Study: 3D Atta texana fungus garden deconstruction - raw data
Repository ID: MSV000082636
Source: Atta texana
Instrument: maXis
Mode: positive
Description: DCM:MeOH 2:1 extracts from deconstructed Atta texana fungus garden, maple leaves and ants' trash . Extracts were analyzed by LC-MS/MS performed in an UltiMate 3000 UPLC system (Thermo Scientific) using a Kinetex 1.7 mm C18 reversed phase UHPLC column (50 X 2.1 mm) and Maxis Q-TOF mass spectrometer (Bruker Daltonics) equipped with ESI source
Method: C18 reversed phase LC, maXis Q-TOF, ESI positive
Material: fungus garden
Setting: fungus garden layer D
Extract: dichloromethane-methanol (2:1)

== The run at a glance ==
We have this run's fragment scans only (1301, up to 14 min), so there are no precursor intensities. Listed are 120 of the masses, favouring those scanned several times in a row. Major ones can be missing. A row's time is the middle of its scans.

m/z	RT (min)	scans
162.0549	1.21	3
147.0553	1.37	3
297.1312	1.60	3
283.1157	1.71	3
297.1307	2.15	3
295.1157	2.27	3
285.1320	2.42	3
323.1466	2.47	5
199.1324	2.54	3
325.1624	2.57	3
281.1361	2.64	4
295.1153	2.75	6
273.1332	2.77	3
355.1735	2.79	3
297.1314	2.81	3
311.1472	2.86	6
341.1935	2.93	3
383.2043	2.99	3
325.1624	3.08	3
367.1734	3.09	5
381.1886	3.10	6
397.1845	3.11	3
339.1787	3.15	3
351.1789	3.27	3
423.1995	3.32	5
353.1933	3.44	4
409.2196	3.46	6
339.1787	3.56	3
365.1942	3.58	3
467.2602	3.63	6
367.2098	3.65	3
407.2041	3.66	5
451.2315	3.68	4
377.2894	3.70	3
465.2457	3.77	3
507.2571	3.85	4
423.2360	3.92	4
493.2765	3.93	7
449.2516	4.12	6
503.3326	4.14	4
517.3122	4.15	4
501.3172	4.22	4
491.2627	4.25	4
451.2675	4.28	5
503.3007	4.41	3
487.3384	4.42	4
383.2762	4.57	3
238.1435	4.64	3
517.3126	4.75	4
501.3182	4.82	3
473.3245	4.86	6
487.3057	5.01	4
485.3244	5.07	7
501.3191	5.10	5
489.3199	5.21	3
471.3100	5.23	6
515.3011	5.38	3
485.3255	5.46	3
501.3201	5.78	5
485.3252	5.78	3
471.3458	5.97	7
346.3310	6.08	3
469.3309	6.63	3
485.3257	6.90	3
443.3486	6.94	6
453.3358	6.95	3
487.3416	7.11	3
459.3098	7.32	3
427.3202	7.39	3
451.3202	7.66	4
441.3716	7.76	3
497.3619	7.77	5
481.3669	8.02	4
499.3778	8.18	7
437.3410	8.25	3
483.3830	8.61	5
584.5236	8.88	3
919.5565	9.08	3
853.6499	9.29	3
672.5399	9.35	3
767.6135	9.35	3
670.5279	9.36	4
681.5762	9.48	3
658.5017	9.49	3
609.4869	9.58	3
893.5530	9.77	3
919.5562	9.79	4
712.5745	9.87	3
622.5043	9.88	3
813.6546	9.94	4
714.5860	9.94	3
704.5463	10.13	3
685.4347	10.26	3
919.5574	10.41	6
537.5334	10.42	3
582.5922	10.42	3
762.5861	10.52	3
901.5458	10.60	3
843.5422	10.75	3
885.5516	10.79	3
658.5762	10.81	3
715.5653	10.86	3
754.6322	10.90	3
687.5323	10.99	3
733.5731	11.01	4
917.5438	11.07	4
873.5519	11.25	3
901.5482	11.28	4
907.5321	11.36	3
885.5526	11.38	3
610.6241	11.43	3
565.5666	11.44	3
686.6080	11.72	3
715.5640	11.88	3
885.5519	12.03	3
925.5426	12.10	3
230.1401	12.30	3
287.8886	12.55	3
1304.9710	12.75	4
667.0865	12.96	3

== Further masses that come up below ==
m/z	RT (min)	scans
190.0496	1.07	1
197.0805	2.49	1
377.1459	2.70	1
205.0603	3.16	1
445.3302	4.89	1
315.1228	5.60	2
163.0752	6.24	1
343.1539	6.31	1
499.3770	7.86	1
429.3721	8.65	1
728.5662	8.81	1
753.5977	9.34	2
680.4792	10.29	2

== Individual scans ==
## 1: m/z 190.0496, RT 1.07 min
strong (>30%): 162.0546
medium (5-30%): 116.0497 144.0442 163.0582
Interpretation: Likely Kynurenic acid, O=C(O)c1cc(=O)c2ccccc2[nH]1 (C10H7NO3, [M+H]+). (p = 0.80). Class: Quinolines and derivatives.
Annotated peaks: 116.0497 C8H6N+; 144.0442 C9H6NO+; 162.0546 C9H8NO2+
Possible structures for C10H7NO3 [M+H]+ (probability): Kynurenic acid, O=C(O)c1cc(=O)c2ccccc2[nH]1: 80%; 8-hydroxy-2-quinolinecarboxylic acid, O=C(O)c1ccc2cccc(O)c2n1: 5%; not listed: 15%

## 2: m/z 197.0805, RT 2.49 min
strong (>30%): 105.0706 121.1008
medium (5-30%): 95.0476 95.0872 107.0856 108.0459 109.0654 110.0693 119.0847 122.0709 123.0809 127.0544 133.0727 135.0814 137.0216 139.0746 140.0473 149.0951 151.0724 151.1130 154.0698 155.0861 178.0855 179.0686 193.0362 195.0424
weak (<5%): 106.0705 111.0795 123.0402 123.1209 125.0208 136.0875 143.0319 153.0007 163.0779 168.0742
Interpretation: Tentatively Cantharidin, CC12C(=O)OC(=O)C1(C)C1CCC2O1 (C10H12O4, [M+H]+). (p = 0.56).
Annotated peaks: 105.0706 C8H9+; 107.0856 C8H11+; 109.0654 C7H9O+; 111.0795 C7H11O+; 119.0847 C9H11+; 123.0809 C8H11O+; 139.0746 C8H11O2+
Possible structures for C10H12O4 [M+H]+ (probability): Cantharidin, CC12C(=O)OC(=O)C1(C)C1CCC2O1: 56%; CC1=C2C(O)OC(=O)C2(C)CCC1=O: 6%; not listed: 38%

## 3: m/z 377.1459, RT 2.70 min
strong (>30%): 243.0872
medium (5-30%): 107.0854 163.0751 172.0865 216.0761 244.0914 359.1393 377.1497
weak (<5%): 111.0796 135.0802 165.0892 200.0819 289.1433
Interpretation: Likely Riboflavin, Cc1cc2nc3c(=O)[nH]c(=O)nc-3n(CC(O)C(O)C(O)CO)c2cc1C (C17H20N4O6, [M+H]+). (p = 0.89).
Annotated peaks: 107.0854 C8H11+; 111.0796 C7H11O+; 135.0802 C9H11O+; 163.0751 C10H11O2+; 172.0865 C10H10N3+; 200.0819 C11H10N3O+; 216.0761 C11H10N3O2+; 377.1497 C17H21N4O6+ (precursor)
Possible structures for C17H20N4O6 [M+H]+ (probability): Riboflavin, Cc1cc2nc3c(=O)[nH]c(=O)nc-3n(CC(O)C(O)C(O)CO)c2cc1C: 89%; not listed: 11%

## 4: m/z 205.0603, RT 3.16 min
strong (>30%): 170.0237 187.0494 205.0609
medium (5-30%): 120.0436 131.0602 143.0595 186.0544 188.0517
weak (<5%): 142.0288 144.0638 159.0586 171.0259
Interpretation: Tentatively 2-amino-4-oxo-1H-quinoline-3-carboxylic acid, Nc1[nH]c2ccccc2c(=O)c1C(=O)O (C10H8N2O3, [M+H]+). (p = 0.62).
Annotated peaks: 120.0436 C7H6NO+; 131.0602 C8H7N2+; 143.0595 C9H7N2+; 187.0494 C10H7N2O2+; 205.0609 C10H9N2O3+ (precursor)
Possible structures for C10H8N2O3 [M+H]+ (probability): 2-amino-4-oxo-1H-quinoline-3-carboxylic acid, Nc1[nH]c2ccccc2c(=O)c1C(=O)O: 62%; not listed: 38%

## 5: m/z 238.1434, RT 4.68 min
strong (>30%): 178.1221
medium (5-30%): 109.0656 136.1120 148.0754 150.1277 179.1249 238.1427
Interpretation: Ion C13H20NO3+, likely [M+H]+ of C13H19NO3; structure open. (p = 0.86).
Annotated peaks: 109.0656 C7H9O+; 136.1120 C9H14N+; 148.0754 C9H10NO+; 150.1277 C10H16N+; 178.1221 C11H16NO+; 238.1427 C13H20NO3+ (precursor)

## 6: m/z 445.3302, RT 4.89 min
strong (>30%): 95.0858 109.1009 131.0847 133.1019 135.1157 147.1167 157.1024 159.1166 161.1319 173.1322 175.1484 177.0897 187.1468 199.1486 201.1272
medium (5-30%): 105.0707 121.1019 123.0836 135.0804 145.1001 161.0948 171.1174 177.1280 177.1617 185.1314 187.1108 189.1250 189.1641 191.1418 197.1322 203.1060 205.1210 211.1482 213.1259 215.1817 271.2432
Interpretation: Tentatively CCC=CCC=CCC=CCC=CCC=CCCCC(=O)OC(CCCCC)CC(=O)O or a related isomer (C28H44O4, [M+H]+). (p = 0.69).
Annotated peaks: 95.0858 C7H11+; 105.0707 C8H9+; 109.1009 C8H13+; 131.0847 C10H11+; 135.0804 C9H11O+; 147.1167 C11H15+; 159.1166 C12H15+; 161.1319 C12H17+; 171.1174 C13H15+; 173.1322 C13H17+; 175.1484 C13H19+; 177.1280 C12H17O+; 185.1314 C14H17+; 187.1108 C13H15O+; 189.1641 C14H21+; 197.1322 C15H17+; 199.1486 C15H19+; 201.1272 C14H17O+; 203.1060 C13H15O2+; 205.1210 C13H17O2+; 211.1482 C16H19+; 271.2432 C20H31+
Possible structures for C28H44O4 [M+H]+ (probability): CCC=CCC=CCC=CCC=CCC=CCCCC(=O)OC(CCCCC)CC(=O)O: 13%; CCC=CCC=CCC=CCC=CCC=CCCCCCC(=O)OC(CCC)CC(=O)O: 13%; not listed: 74%

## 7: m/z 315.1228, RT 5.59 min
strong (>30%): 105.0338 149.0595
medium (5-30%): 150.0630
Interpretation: Likely Diethylene glycol dibenzoate, O=C(OCCOCCOC(=O)c1ccccc1)c1ccccc1 (C18H18O5, [M+H]+). (p = 0.84).
Annotated peaks: 105.0338 C7H5O+ benzoyl; 149.0595 C9H9O2+ (*CCOC(=O)c1ccccc1)
Possible structures for C18H18O5 [M+H]+ (probability): Diethylene glycol dibenzoate, O=C(OCCOCCOC(=O)c1ccccc1)c1ccccc1: 84%; not listed: 16%

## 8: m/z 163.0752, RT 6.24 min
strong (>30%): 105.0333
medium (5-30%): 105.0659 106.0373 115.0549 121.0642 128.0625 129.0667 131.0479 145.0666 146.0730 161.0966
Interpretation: Likely Benzoylacetone, CC(=O)CC(=O)c1ccccc1 (C10H10O2, [M+H]+). (p = 0.76).
Annotated peaks: 105.0333 C7H5O+ benzoyl; 115.0549 C9H7+; 121.0642 C8H9O+; 128.0625 C10H8+•; 146.0730 C10H10O+•
Possible structures for C10H10O2 [M+H]+ (probability): Benzoylacetone, CC(=O)CC(=O)c1ccccc1: 76%; not listed: 24%

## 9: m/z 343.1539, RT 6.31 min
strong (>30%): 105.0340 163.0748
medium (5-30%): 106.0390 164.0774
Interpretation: Likely Di(propylene glycol) dibenzoate, CC(COCC(C)OC(=O)c1ccccc1)OC(=O)c1ccccc1 or a close isomer (C20H22O5, [M+H]+). (p = 0.88).
Annotated peaks: 105.0340 C7H5O+; 163.0748 C10H11O2+
Possible structures for C20H22O5 [M+H]+ (probability): Di(propylene glycol) dibenzoate, CC(COCC(C)OC(=O)c1ccccc1)OC(=O)c1ccccc1: 48%; 2-(2-benzoyloxypropoxy)propyl benzoate, CC(COC(=O)c1ccccc1)OCC(C)OC(=O)c1ccccc1: 11%; 3-(3-benzoyloxypropoxy)propyl benzoate, O=C(OCCCOCCCOC(=O)c1ccccc1)c1ccccc1: 7%; 2-(1-benzoyloxypropan-2-yloxy)propyl benzoate, CC(COC(=O)c1ccccc1)OC(C)COC(=O)c1ccccc1: 6%; not listed: 28%

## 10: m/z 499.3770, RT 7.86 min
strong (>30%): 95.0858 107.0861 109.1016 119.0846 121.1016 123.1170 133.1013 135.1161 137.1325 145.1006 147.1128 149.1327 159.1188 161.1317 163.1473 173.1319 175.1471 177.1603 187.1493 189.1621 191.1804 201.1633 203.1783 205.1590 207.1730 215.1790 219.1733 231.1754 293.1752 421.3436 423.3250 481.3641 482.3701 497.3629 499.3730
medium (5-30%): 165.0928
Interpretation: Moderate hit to 2a-Acetoxy-3,22-stictandione, CC(=O)OC1CC2(C)C(CCC3(C)C2CCC2C4(C)CCC(C)(C)C(=O)C4CCC23C)C(C)(C)C1=O; C32H50O4 as [M+H]+. The formula is firmer than the structure.
Annotated peaks: 95.0858 C7H11+; 107.0861 C8H11+; 109.1016 C8H13+; 119.0846 C9H11+; 123.1170 C9H15+; 137.1325 C10H17+; 149.1327 C11H17+; 161.1317 C12H17+; 163.1473 C12H19+; 173.1319 C13H17+; 175.1471 C13H19+; 201.1633 C15H21+; 203.1783 C15H23+; 205.1590 C14H21O+; 215.1790 C16H23+; 219.1733 C15H23O+; 499.3730 C32H51O4+ (precursor)

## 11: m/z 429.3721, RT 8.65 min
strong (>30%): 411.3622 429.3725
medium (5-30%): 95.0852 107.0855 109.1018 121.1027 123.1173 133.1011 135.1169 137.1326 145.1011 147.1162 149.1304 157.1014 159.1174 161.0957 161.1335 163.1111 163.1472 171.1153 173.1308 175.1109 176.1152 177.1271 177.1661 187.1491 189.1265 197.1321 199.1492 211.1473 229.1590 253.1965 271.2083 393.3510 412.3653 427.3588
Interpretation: Tentatively CCC(CCC(C)C1CCC2C3C(=O)C=C4CC(O)CCC4(C)C3CCC12C)C(C)C or a related isomer (C29H48O2, [M+H]+). (p = 0.50). Class: Steroids and steroid derivatives.
Annotated peaks: 95.0852 C7H11+; 107.0855 C8H11+; 109.1018 C8H13+; 123.1173 C9H15+; 137.1326 C10H17+; 147.1162 C11H15+; 157.1014 C12H13+; 159.1174 C12H15+; 161.0957 C11H13O+; 163.1111 C11H15O+; 163.1472 C12H19+; 175.1109 C12H15O+; 177.1271 C12H17O+; 189.1265 C13H17O+; 197.1321 C15H17+; 211.1473 C16H19+; 229.1590 C16H21O+; 393.3510 C29H45+; 411.3622 C29H47O+; 429.3725 C29H49O2+ (precursor)
Possible structures for C29H48O2 [M+H]+ (probability): CCC(CCC(C)C1CCC2C3C(=O)C=C4CC(O)CCC4(C)C3CCC12C)C(C)C: 24%; 6alpha-hydroxystigmast-4-en-3-one, CCC(CCC(C)C1CCC2C3CC(O)C4=CC(=O)CCC4(C)C3CCC12C)C(C)C: 10%; CCC(CCC(C)C1CCC2C3C(C=O)=C4CC(O)CCC4(C)C3CCC12C)C(C)C: 5%; not listed: 61%

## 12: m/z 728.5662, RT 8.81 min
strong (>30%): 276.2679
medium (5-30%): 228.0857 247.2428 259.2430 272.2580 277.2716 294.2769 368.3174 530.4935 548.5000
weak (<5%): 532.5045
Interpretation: Lipid HexCer 35:2;O3 (C41H77NO9, [M+H]+); chains and positions are not fixed. (p = 0.94).
Annotated peaks: 228.0857 C10H14NO5+; 247.2428 C18H31+; 259.2430 C19H31+; 272.2580 C16H34NO2+; 276.2679 C19H34N+; 368.3174 C22H42NO3+; 530.4935 C35H64NO2+

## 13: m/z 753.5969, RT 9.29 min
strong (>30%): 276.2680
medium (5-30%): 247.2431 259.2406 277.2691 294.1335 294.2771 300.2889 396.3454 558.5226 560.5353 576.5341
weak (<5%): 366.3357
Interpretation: Likely the lipid HexCer 37:4;O2 (C43H77NO8, [M+NH4]+). (p = 0.78).
Annotated peaks: 259.2406 C19H31+; 276.2680 C19H34N+; 294.1335 C15H20NO5+; 300.2889 C18H38NO2+; 366.3357 C23H44NO2+; 396.3454 C24H46NO3+; 558.5226 C37H68NO2+; 576.5341 C37H70NO3+

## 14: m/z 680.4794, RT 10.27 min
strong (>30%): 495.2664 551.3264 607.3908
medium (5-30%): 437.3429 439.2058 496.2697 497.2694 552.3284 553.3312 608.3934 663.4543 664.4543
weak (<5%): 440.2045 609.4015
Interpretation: Likely Tris(2,4-di-tert-butylphenyl)phosphate, CC(C)(C)c1ccc(OP(=O)(Oc2ccc(C(C)(C)C)cc2C(C)(C)C)Oc2ccc(C(C)(C)C)cc2C(C)(C)C)c(C(C)(C)C)c1 (C42H63O4P, [M+NH4]+). (p = 0.80). Class: Organic phosphoric acids and derivatives.
Annotated peaks: 495.2664 C30H40O4P+; 551.3264 C34H48O4P+; 607.3908 C38H56O4P+; 663.4543 C42H64O4P+
Possible structures for C42H63O4P [M+NH4]+ (probability): Tris(2,4-di-tert-butylphenyl)phosphate, CC(C)(C)c1ccc(OP(=O)(Oc2ccc(C(C)(C)C)cc2C(C)(C)C)Oc2ccc(C(C)(C)C)cc2C(C)(C)C)c(C(C)(C)C)c1: 80%; not listed: 20%

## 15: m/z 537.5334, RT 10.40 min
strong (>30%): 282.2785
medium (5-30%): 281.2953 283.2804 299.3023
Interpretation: Tentatively N-[2-(hexadecanoylamino)ethyl]hexadecanamide, CCCCCCCCCCCCCCCC(=O)NCCNC(=O)CCCCCCCCCCCCCCC or a related isomer (C34H68N2O2, [M+H]+). (p = 0.68). Class: Fatty Acyls.
Annotated peaks: 281.2953 C18H37N2+; 282.2785 C18H36NO+

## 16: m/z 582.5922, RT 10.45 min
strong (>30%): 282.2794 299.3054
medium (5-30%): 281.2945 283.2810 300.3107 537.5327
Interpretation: Likely N-[2-(hexadecanoylamino)ethyl]octadecanamide, CCCCCCCCCCCCCCCCCC(=O)NCCNC(=O)CCCCCCCCCCCCCCC or a close isomer (C36H72N2O2, [M+NH4]+). (p = 0.71).
Annotated peaks: 281.2945 C18H37N2+; 282.2794 C18H36NO+; 299.3054 C18H39N2O+; 537.5327 C34H69N2O2+

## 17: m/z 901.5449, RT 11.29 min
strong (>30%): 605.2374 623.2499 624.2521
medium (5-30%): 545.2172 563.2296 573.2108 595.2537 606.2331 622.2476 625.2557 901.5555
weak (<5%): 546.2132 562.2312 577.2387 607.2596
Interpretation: Ion C55H73N4O7+, likely [M+H]+ of C55H72N4O7; structure open. (p = 0.85). Class: Tetrapyrroles and derivatives.
Annotated peaks: 545.2172 C33H29N4O4+; 562.2312 C34H32N3O5+; 563.2296 C33H31N4O5+; 573.2108 C34H29N4O5+; 595.2537 C34H35N4O6+; 605.2374 C35H33N4O6+; 606.2331 C36H34N2O7+•; 623.2499 C35H35N4O7+; 901.5555 C55H73N4O7+ (precursor)
Possible structures for C55H72N4O7 [M+H]+ (probability): C=Cc1c(C)c2cc3nc(c4c5[nH]c(cc6nc(cc1[nH]2)C(C=O)=C6CC)c(C)c5C(=O)C4(O)C(=O)OC)C(CCC(=O)OCC=C(C)CCCC(C)CCCC(C)CCCC(C)C)C3C: 25%; not listed: 75%

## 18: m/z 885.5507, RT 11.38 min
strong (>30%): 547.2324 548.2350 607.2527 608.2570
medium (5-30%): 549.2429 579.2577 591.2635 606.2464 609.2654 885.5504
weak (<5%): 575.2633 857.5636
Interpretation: Ion C55H73N4O6+, likely [M+H]+ of C55H72N4O6; structure open. (p = 0.90). Class: Tetrapyrroles and derivatives.
Annotated peaks: 547.2324 C33H31N4O4+; 575.2633 C35H35N4O4+; 579.2577 C34H35N4O5+; 606.2464 C35H34N4O6+•; 607.2527 C35H35N4O6+; 885.5504 C55H73N4O6+ (precursor)

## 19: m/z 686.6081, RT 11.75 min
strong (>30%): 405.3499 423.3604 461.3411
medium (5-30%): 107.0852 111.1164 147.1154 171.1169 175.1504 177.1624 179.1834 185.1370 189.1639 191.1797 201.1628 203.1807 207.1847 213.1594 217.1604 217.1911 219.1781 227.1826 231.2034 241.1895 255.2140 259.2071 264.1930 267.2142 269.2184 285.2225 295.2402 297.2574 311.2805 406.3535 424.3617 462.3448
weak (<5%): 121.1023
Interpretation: Ion C44H80NO4+, likely [M+NH4]+ of C44H76O4; structure open. Much of the strong signal is not assigned to this ion.

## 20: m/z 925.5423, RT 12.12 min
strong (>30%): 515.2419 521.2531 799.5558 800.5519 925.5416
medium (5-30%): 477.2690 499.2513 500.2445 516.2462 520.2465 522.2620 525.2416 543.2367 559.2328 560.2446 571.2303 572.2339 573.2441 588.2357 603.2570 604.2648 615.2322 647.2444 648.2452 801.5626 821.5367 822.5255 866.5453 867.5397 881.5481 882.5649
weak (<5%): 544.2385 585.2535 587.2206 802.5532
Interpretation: Likely C=Cc1c(C)c2cc3nc(c4c5nc(cc6[nH]c(cc1[nH]2)c(C)c6CC)C(C)=C5C(=O)OC4(O)C(=O)OC)C(CCC(=O)OCC=C(C)CCCC(C)CCCC(C)CCCC(C)C)C3C or a close isomer (C55H74N4O7, [M+Na]+). (p = 0.70).
Annotated peaks: 500.2445 C31H34NO5+; 560.2446 C36H34NO5+; 571.2303 C33H32N4NaO4+; 572.2339 C30H35N3NaO7+; 585.2535 C32H38N2NaO7+; 604.2648 C36H39NNaO6+; 615.2322 C37H36NaO7+; 647.2444 C35H36N4NaO7+; 799.5558 C54H73NO4+•; 800.5519 C54H71N3NaO+; 802.5532 C52H72N3O4+; 866.5453 C54H73N3NaO5+; 925.5416 C55H74N4NaO7+ (precursor)

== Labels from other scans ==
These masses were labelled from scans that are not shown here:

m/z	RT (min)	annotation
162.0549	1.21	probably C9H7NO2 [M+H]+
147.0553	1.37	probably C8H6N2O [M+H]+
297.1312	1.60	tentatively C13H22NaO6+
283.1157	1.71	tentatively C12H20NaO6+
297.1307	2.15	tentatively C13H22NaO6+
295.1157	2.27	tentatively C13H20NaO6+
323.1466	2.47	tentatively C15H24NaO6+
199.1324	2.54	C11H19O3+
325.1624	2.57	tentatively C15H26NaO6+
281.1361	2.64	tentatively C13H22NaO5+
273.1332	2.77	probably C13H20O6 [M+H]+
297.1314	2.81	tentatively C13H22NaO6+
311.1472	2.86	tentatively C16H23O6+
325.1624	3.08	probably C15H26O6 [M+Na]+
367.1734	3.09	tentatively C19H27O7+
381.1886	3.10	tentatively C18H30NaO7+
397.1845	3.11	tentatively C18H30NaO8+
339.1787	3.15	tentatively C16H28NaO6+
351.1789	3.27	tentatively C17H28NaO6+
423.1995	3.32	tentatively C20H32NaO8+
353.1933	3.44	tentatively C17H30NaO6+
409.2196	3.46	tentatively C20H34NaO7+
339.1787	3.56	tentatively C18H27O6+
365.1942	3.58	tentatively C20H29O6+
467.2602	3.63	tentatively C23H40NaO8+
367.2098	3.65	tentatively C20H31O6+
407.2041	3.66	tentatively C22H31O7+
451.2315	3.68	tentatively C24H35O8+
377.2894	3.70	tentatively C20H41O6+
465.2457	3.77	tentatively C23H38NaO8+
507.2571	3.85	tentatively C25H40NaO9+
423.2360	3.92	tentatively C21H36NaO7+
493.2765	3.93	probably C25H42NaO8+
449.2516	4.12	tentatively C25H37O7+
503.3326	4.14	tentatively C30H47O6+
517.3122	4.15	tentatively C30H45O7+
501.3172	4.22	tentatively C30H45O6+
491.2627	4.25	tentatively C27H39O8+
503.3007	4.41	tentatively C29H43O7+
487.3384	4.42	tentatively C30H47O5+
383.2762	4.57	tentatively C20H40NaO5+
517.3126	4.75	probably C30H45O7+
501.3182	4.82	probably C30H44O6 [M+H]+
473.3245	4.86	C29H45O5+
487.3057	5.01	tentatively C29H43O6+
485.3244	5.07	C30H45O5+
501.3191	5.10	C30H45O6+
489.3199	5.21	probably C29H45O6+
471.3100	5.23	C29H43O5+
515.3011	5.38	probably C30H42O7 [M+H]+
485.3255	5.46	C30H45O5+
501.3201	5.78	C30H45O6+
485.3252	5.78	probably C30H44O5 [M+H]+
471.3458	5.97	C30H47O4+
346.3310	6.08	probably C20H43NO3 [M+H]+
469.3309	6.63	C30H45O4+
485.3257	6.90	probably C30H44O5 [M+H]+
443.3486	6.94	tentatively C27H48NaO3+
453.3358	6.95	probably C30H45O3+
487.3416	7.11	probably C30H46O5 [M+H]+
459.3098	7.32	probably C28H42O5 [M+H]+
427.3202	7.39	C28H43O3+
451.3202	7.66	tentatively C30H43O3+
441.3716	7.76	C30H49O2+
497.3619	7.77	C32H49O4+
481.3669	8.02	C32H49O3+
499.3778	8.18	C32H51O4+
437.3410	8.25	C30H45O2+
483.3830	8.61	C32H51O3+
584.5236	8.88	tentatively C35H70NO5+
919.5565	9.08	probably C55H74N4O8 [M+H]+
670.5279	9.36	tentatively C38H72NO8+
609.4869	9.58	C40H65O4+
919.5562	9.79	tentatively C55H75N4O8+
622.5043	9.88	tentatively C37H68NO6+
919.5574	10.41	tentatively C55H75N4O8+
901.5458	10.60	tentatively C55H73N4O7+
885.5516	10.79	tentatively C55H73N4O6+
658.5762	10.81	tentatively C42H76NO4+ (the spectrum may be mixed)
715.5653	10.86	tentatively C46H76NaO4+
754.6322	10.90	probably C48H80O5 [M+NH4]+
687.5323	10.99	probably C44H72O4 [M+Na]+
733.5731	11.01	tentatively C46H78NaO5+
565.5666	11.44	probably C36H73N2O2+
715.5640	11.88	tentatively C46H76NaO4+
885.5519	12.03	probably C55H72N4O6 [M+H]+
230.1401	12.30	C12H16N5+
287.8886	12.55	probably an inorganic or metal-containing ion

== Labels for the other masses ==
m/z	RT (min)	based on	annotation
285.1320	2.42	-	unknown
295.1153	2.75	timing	probably [M+Na]+ of the molecule that gives 273.1332 (C13H20O6)
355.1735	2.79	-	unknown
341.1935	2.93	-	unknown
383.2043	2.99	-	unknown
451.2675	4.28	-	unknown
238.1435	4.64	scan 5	probably C13H19NO3 [M+H]+
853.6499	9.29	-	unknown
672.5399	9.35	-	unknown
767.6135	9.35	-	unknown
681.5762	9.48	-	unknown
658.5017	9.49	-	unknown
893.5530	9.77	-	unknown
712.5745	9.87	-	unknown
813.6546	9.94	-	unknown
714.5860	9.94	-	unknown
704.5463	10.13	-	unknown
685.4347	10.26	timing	probably [M+Na]+ of the molecule that gives 680.4792 (likely Tris(2,4-di-tert-butylphenyl)phosphate), usually a lab contaminant
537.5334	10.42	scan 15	tentatively N-[2-(hexadecanoylamino)ethyl]hexadecanamide or an isomer, C34H68N2O2 [M+H]+, usually a lab contaminant
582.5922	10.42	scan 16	likely N-[2-(hexadecanoylamino)ethyl]octadecanamide or an isomer, C36H72N2O2 [M+NH4]+, usually a lab contaminant
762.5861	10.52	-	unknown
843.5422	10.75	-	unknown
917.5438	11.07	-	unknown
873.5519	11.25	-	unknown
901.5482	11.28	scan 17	probably C55H72N4O7 [M+H]+
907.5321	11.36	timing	probably [M+Na]+ of the molecule that gives 885.5526 (C55H72N4O6)
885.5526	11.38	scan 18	probably C55H72N4O6 [M+H]+
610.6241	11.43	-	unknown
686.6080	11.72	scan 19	probably C44H76O4 [M+NH4]+ (the spectrum may be mixed)
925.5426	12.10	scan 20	likely C=Cc1c(C)c2cc3nc(c4c5nc(cc6[nH]c(cc1[nH]2)c(C)c6CC)C(C)=C5C(=O)OC4(O)C(=O)OC)C(CCC(=O)OCC=C(C)CCCC(C)CCCC(C)CCCC(C)C)C3C or an isomer, C55H74N4O7 [M+Na]+
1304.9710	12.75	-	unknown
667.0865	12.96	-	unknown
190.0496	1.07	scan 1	likely Kynurenic acid, C10H7NO3 [M+H]+
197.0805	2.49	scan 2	tentatively Cantharidin, C10H12O4 [M+H]+
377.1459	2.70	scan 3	likely Riboflavin, C17H20N4O6 [M+H]+
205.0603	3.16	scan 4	tentatively 2-amino-4-oxo-1H-quinoline-3-carboxylic acid, C10H8N2O3 [M+H]+
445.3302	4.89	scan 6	tentatively CCC=CCC=CCC=CCC=CCC=CCCCC(=O)OC(CCCCC)CC(=O)O or an isomer, C28H44O4 [M+H]+
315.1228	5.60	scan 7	likely Diethylene glycol dibenzoate, C18H18O5 [M+H]+, usually a lab contaminant
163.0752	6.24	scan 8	likely Benzoylacetone, C10H10O2 [M+H]+
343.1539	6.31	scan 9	likely Di(propylene glycol) dibenzoate or an isomer, C20H22O5 [M+H]+, usually a lab contaminant
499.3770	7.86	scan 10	tentatively 2a-Acetoxy-3,22-stictandione or an isomer, C32H50O4 [M+H]+
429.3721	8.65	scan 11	tentatively CCC(CCC(C)C1CCC2C3C(=O)C=C4CC(O)CCC4(C)C3CCC12C)C(C)C or an isomer, C29H48O2 [M+H]+
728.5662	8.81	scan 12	HexCer 35:2;O3, C41H77NO9 [M+H]+
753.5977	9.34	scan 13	likely HexCer 37:4;O2, C43H77NO8 [M+NH4]+
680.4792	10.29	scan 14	likely Tris(2,4-di-tert-butylphenyl)phosphate, C42H63O4P [M+NH4]+, usually a lab contaminant

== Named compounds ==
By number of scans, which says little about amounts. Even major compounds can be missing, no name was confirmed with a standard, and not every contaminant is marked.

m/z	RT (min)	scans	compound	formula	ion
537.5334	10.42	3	tentatively N-[2-(hexadecanoylamino)ethyl]hexadecanamide or an isomer, usually a lab contaminant	C34H68N2O2	[M+H]+
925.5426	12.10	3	likely C=Cc1c(C)c2cc3nc(c4c5nc(cc6[nH]c(cc1[nH]2)c(C)c6CC)C(C)=C5C(=O)OC4(O)C(=O)OC)C(CCC(=O)OCC=C(C)CCCC(C)CCCC(C)CCCC(C)C)C3C or an isomer	C55H74N4O7	[M+Na]+
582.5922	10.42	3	likely N-[2-(hexadecanoylamino)ethyl]octadecanamide or an isomer, usually a lab contaminant	C36H72N2O2	[M+NH4]+
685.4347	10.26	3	likely Tris(2,4-di-tert-butylphenyl)phosphate, usually a lab contaminant	C42H63O4P	probably [M+Na]+
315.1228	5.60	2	likely Diethylene glycol dibenzoate, usually a lab contaminant	C18H18O5	[M+H]+
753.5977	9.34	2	likely HexCer 37:4;O2	C43H77NO8	[M+NH4]+
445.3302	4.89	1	tentatively CCC=CCC=CCC=CCC=CCC=CCCCC(=O)OC(CCCCC)CC(=O)O or an isomer	C28H44O4	[M+H]+
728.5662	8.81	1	HexCer 35:2;O3	C41H77NO9	[M+H]+
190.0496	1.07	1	likely Kynurenic acid	C10H7NO3	[M+H]+
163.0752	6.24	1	likely Benzoylacetone	C10H10O2	[M+H]+
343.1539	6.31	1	likely Di(propylene glycol) dibenzoate or an isomer, usually a lab contaminant	C20H22O5	[M+H]+
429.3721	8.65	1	tentatively CCC(CCC(C)C1CCC2C3C(=O)C=C4CC(O)CCC4(C)C3CCC12C)C(C)C or an isomer	C29H48O2	[M+H]+
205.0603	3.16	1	tentatively 2-amino-4-oxo-1H-quinoline-3-carboxylic acid	C10H8N2O3	[M+H]+
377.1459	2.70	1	likely Riboflavin	C17H20N4O6	[M+H]+
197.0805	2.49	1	tentatively Cantharidin	C10H12O4	[M+H]+
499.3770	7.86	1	tentatively 2a-Acetoxy-3,22-stictandione or an isomer	C32H50O4	[M+H]+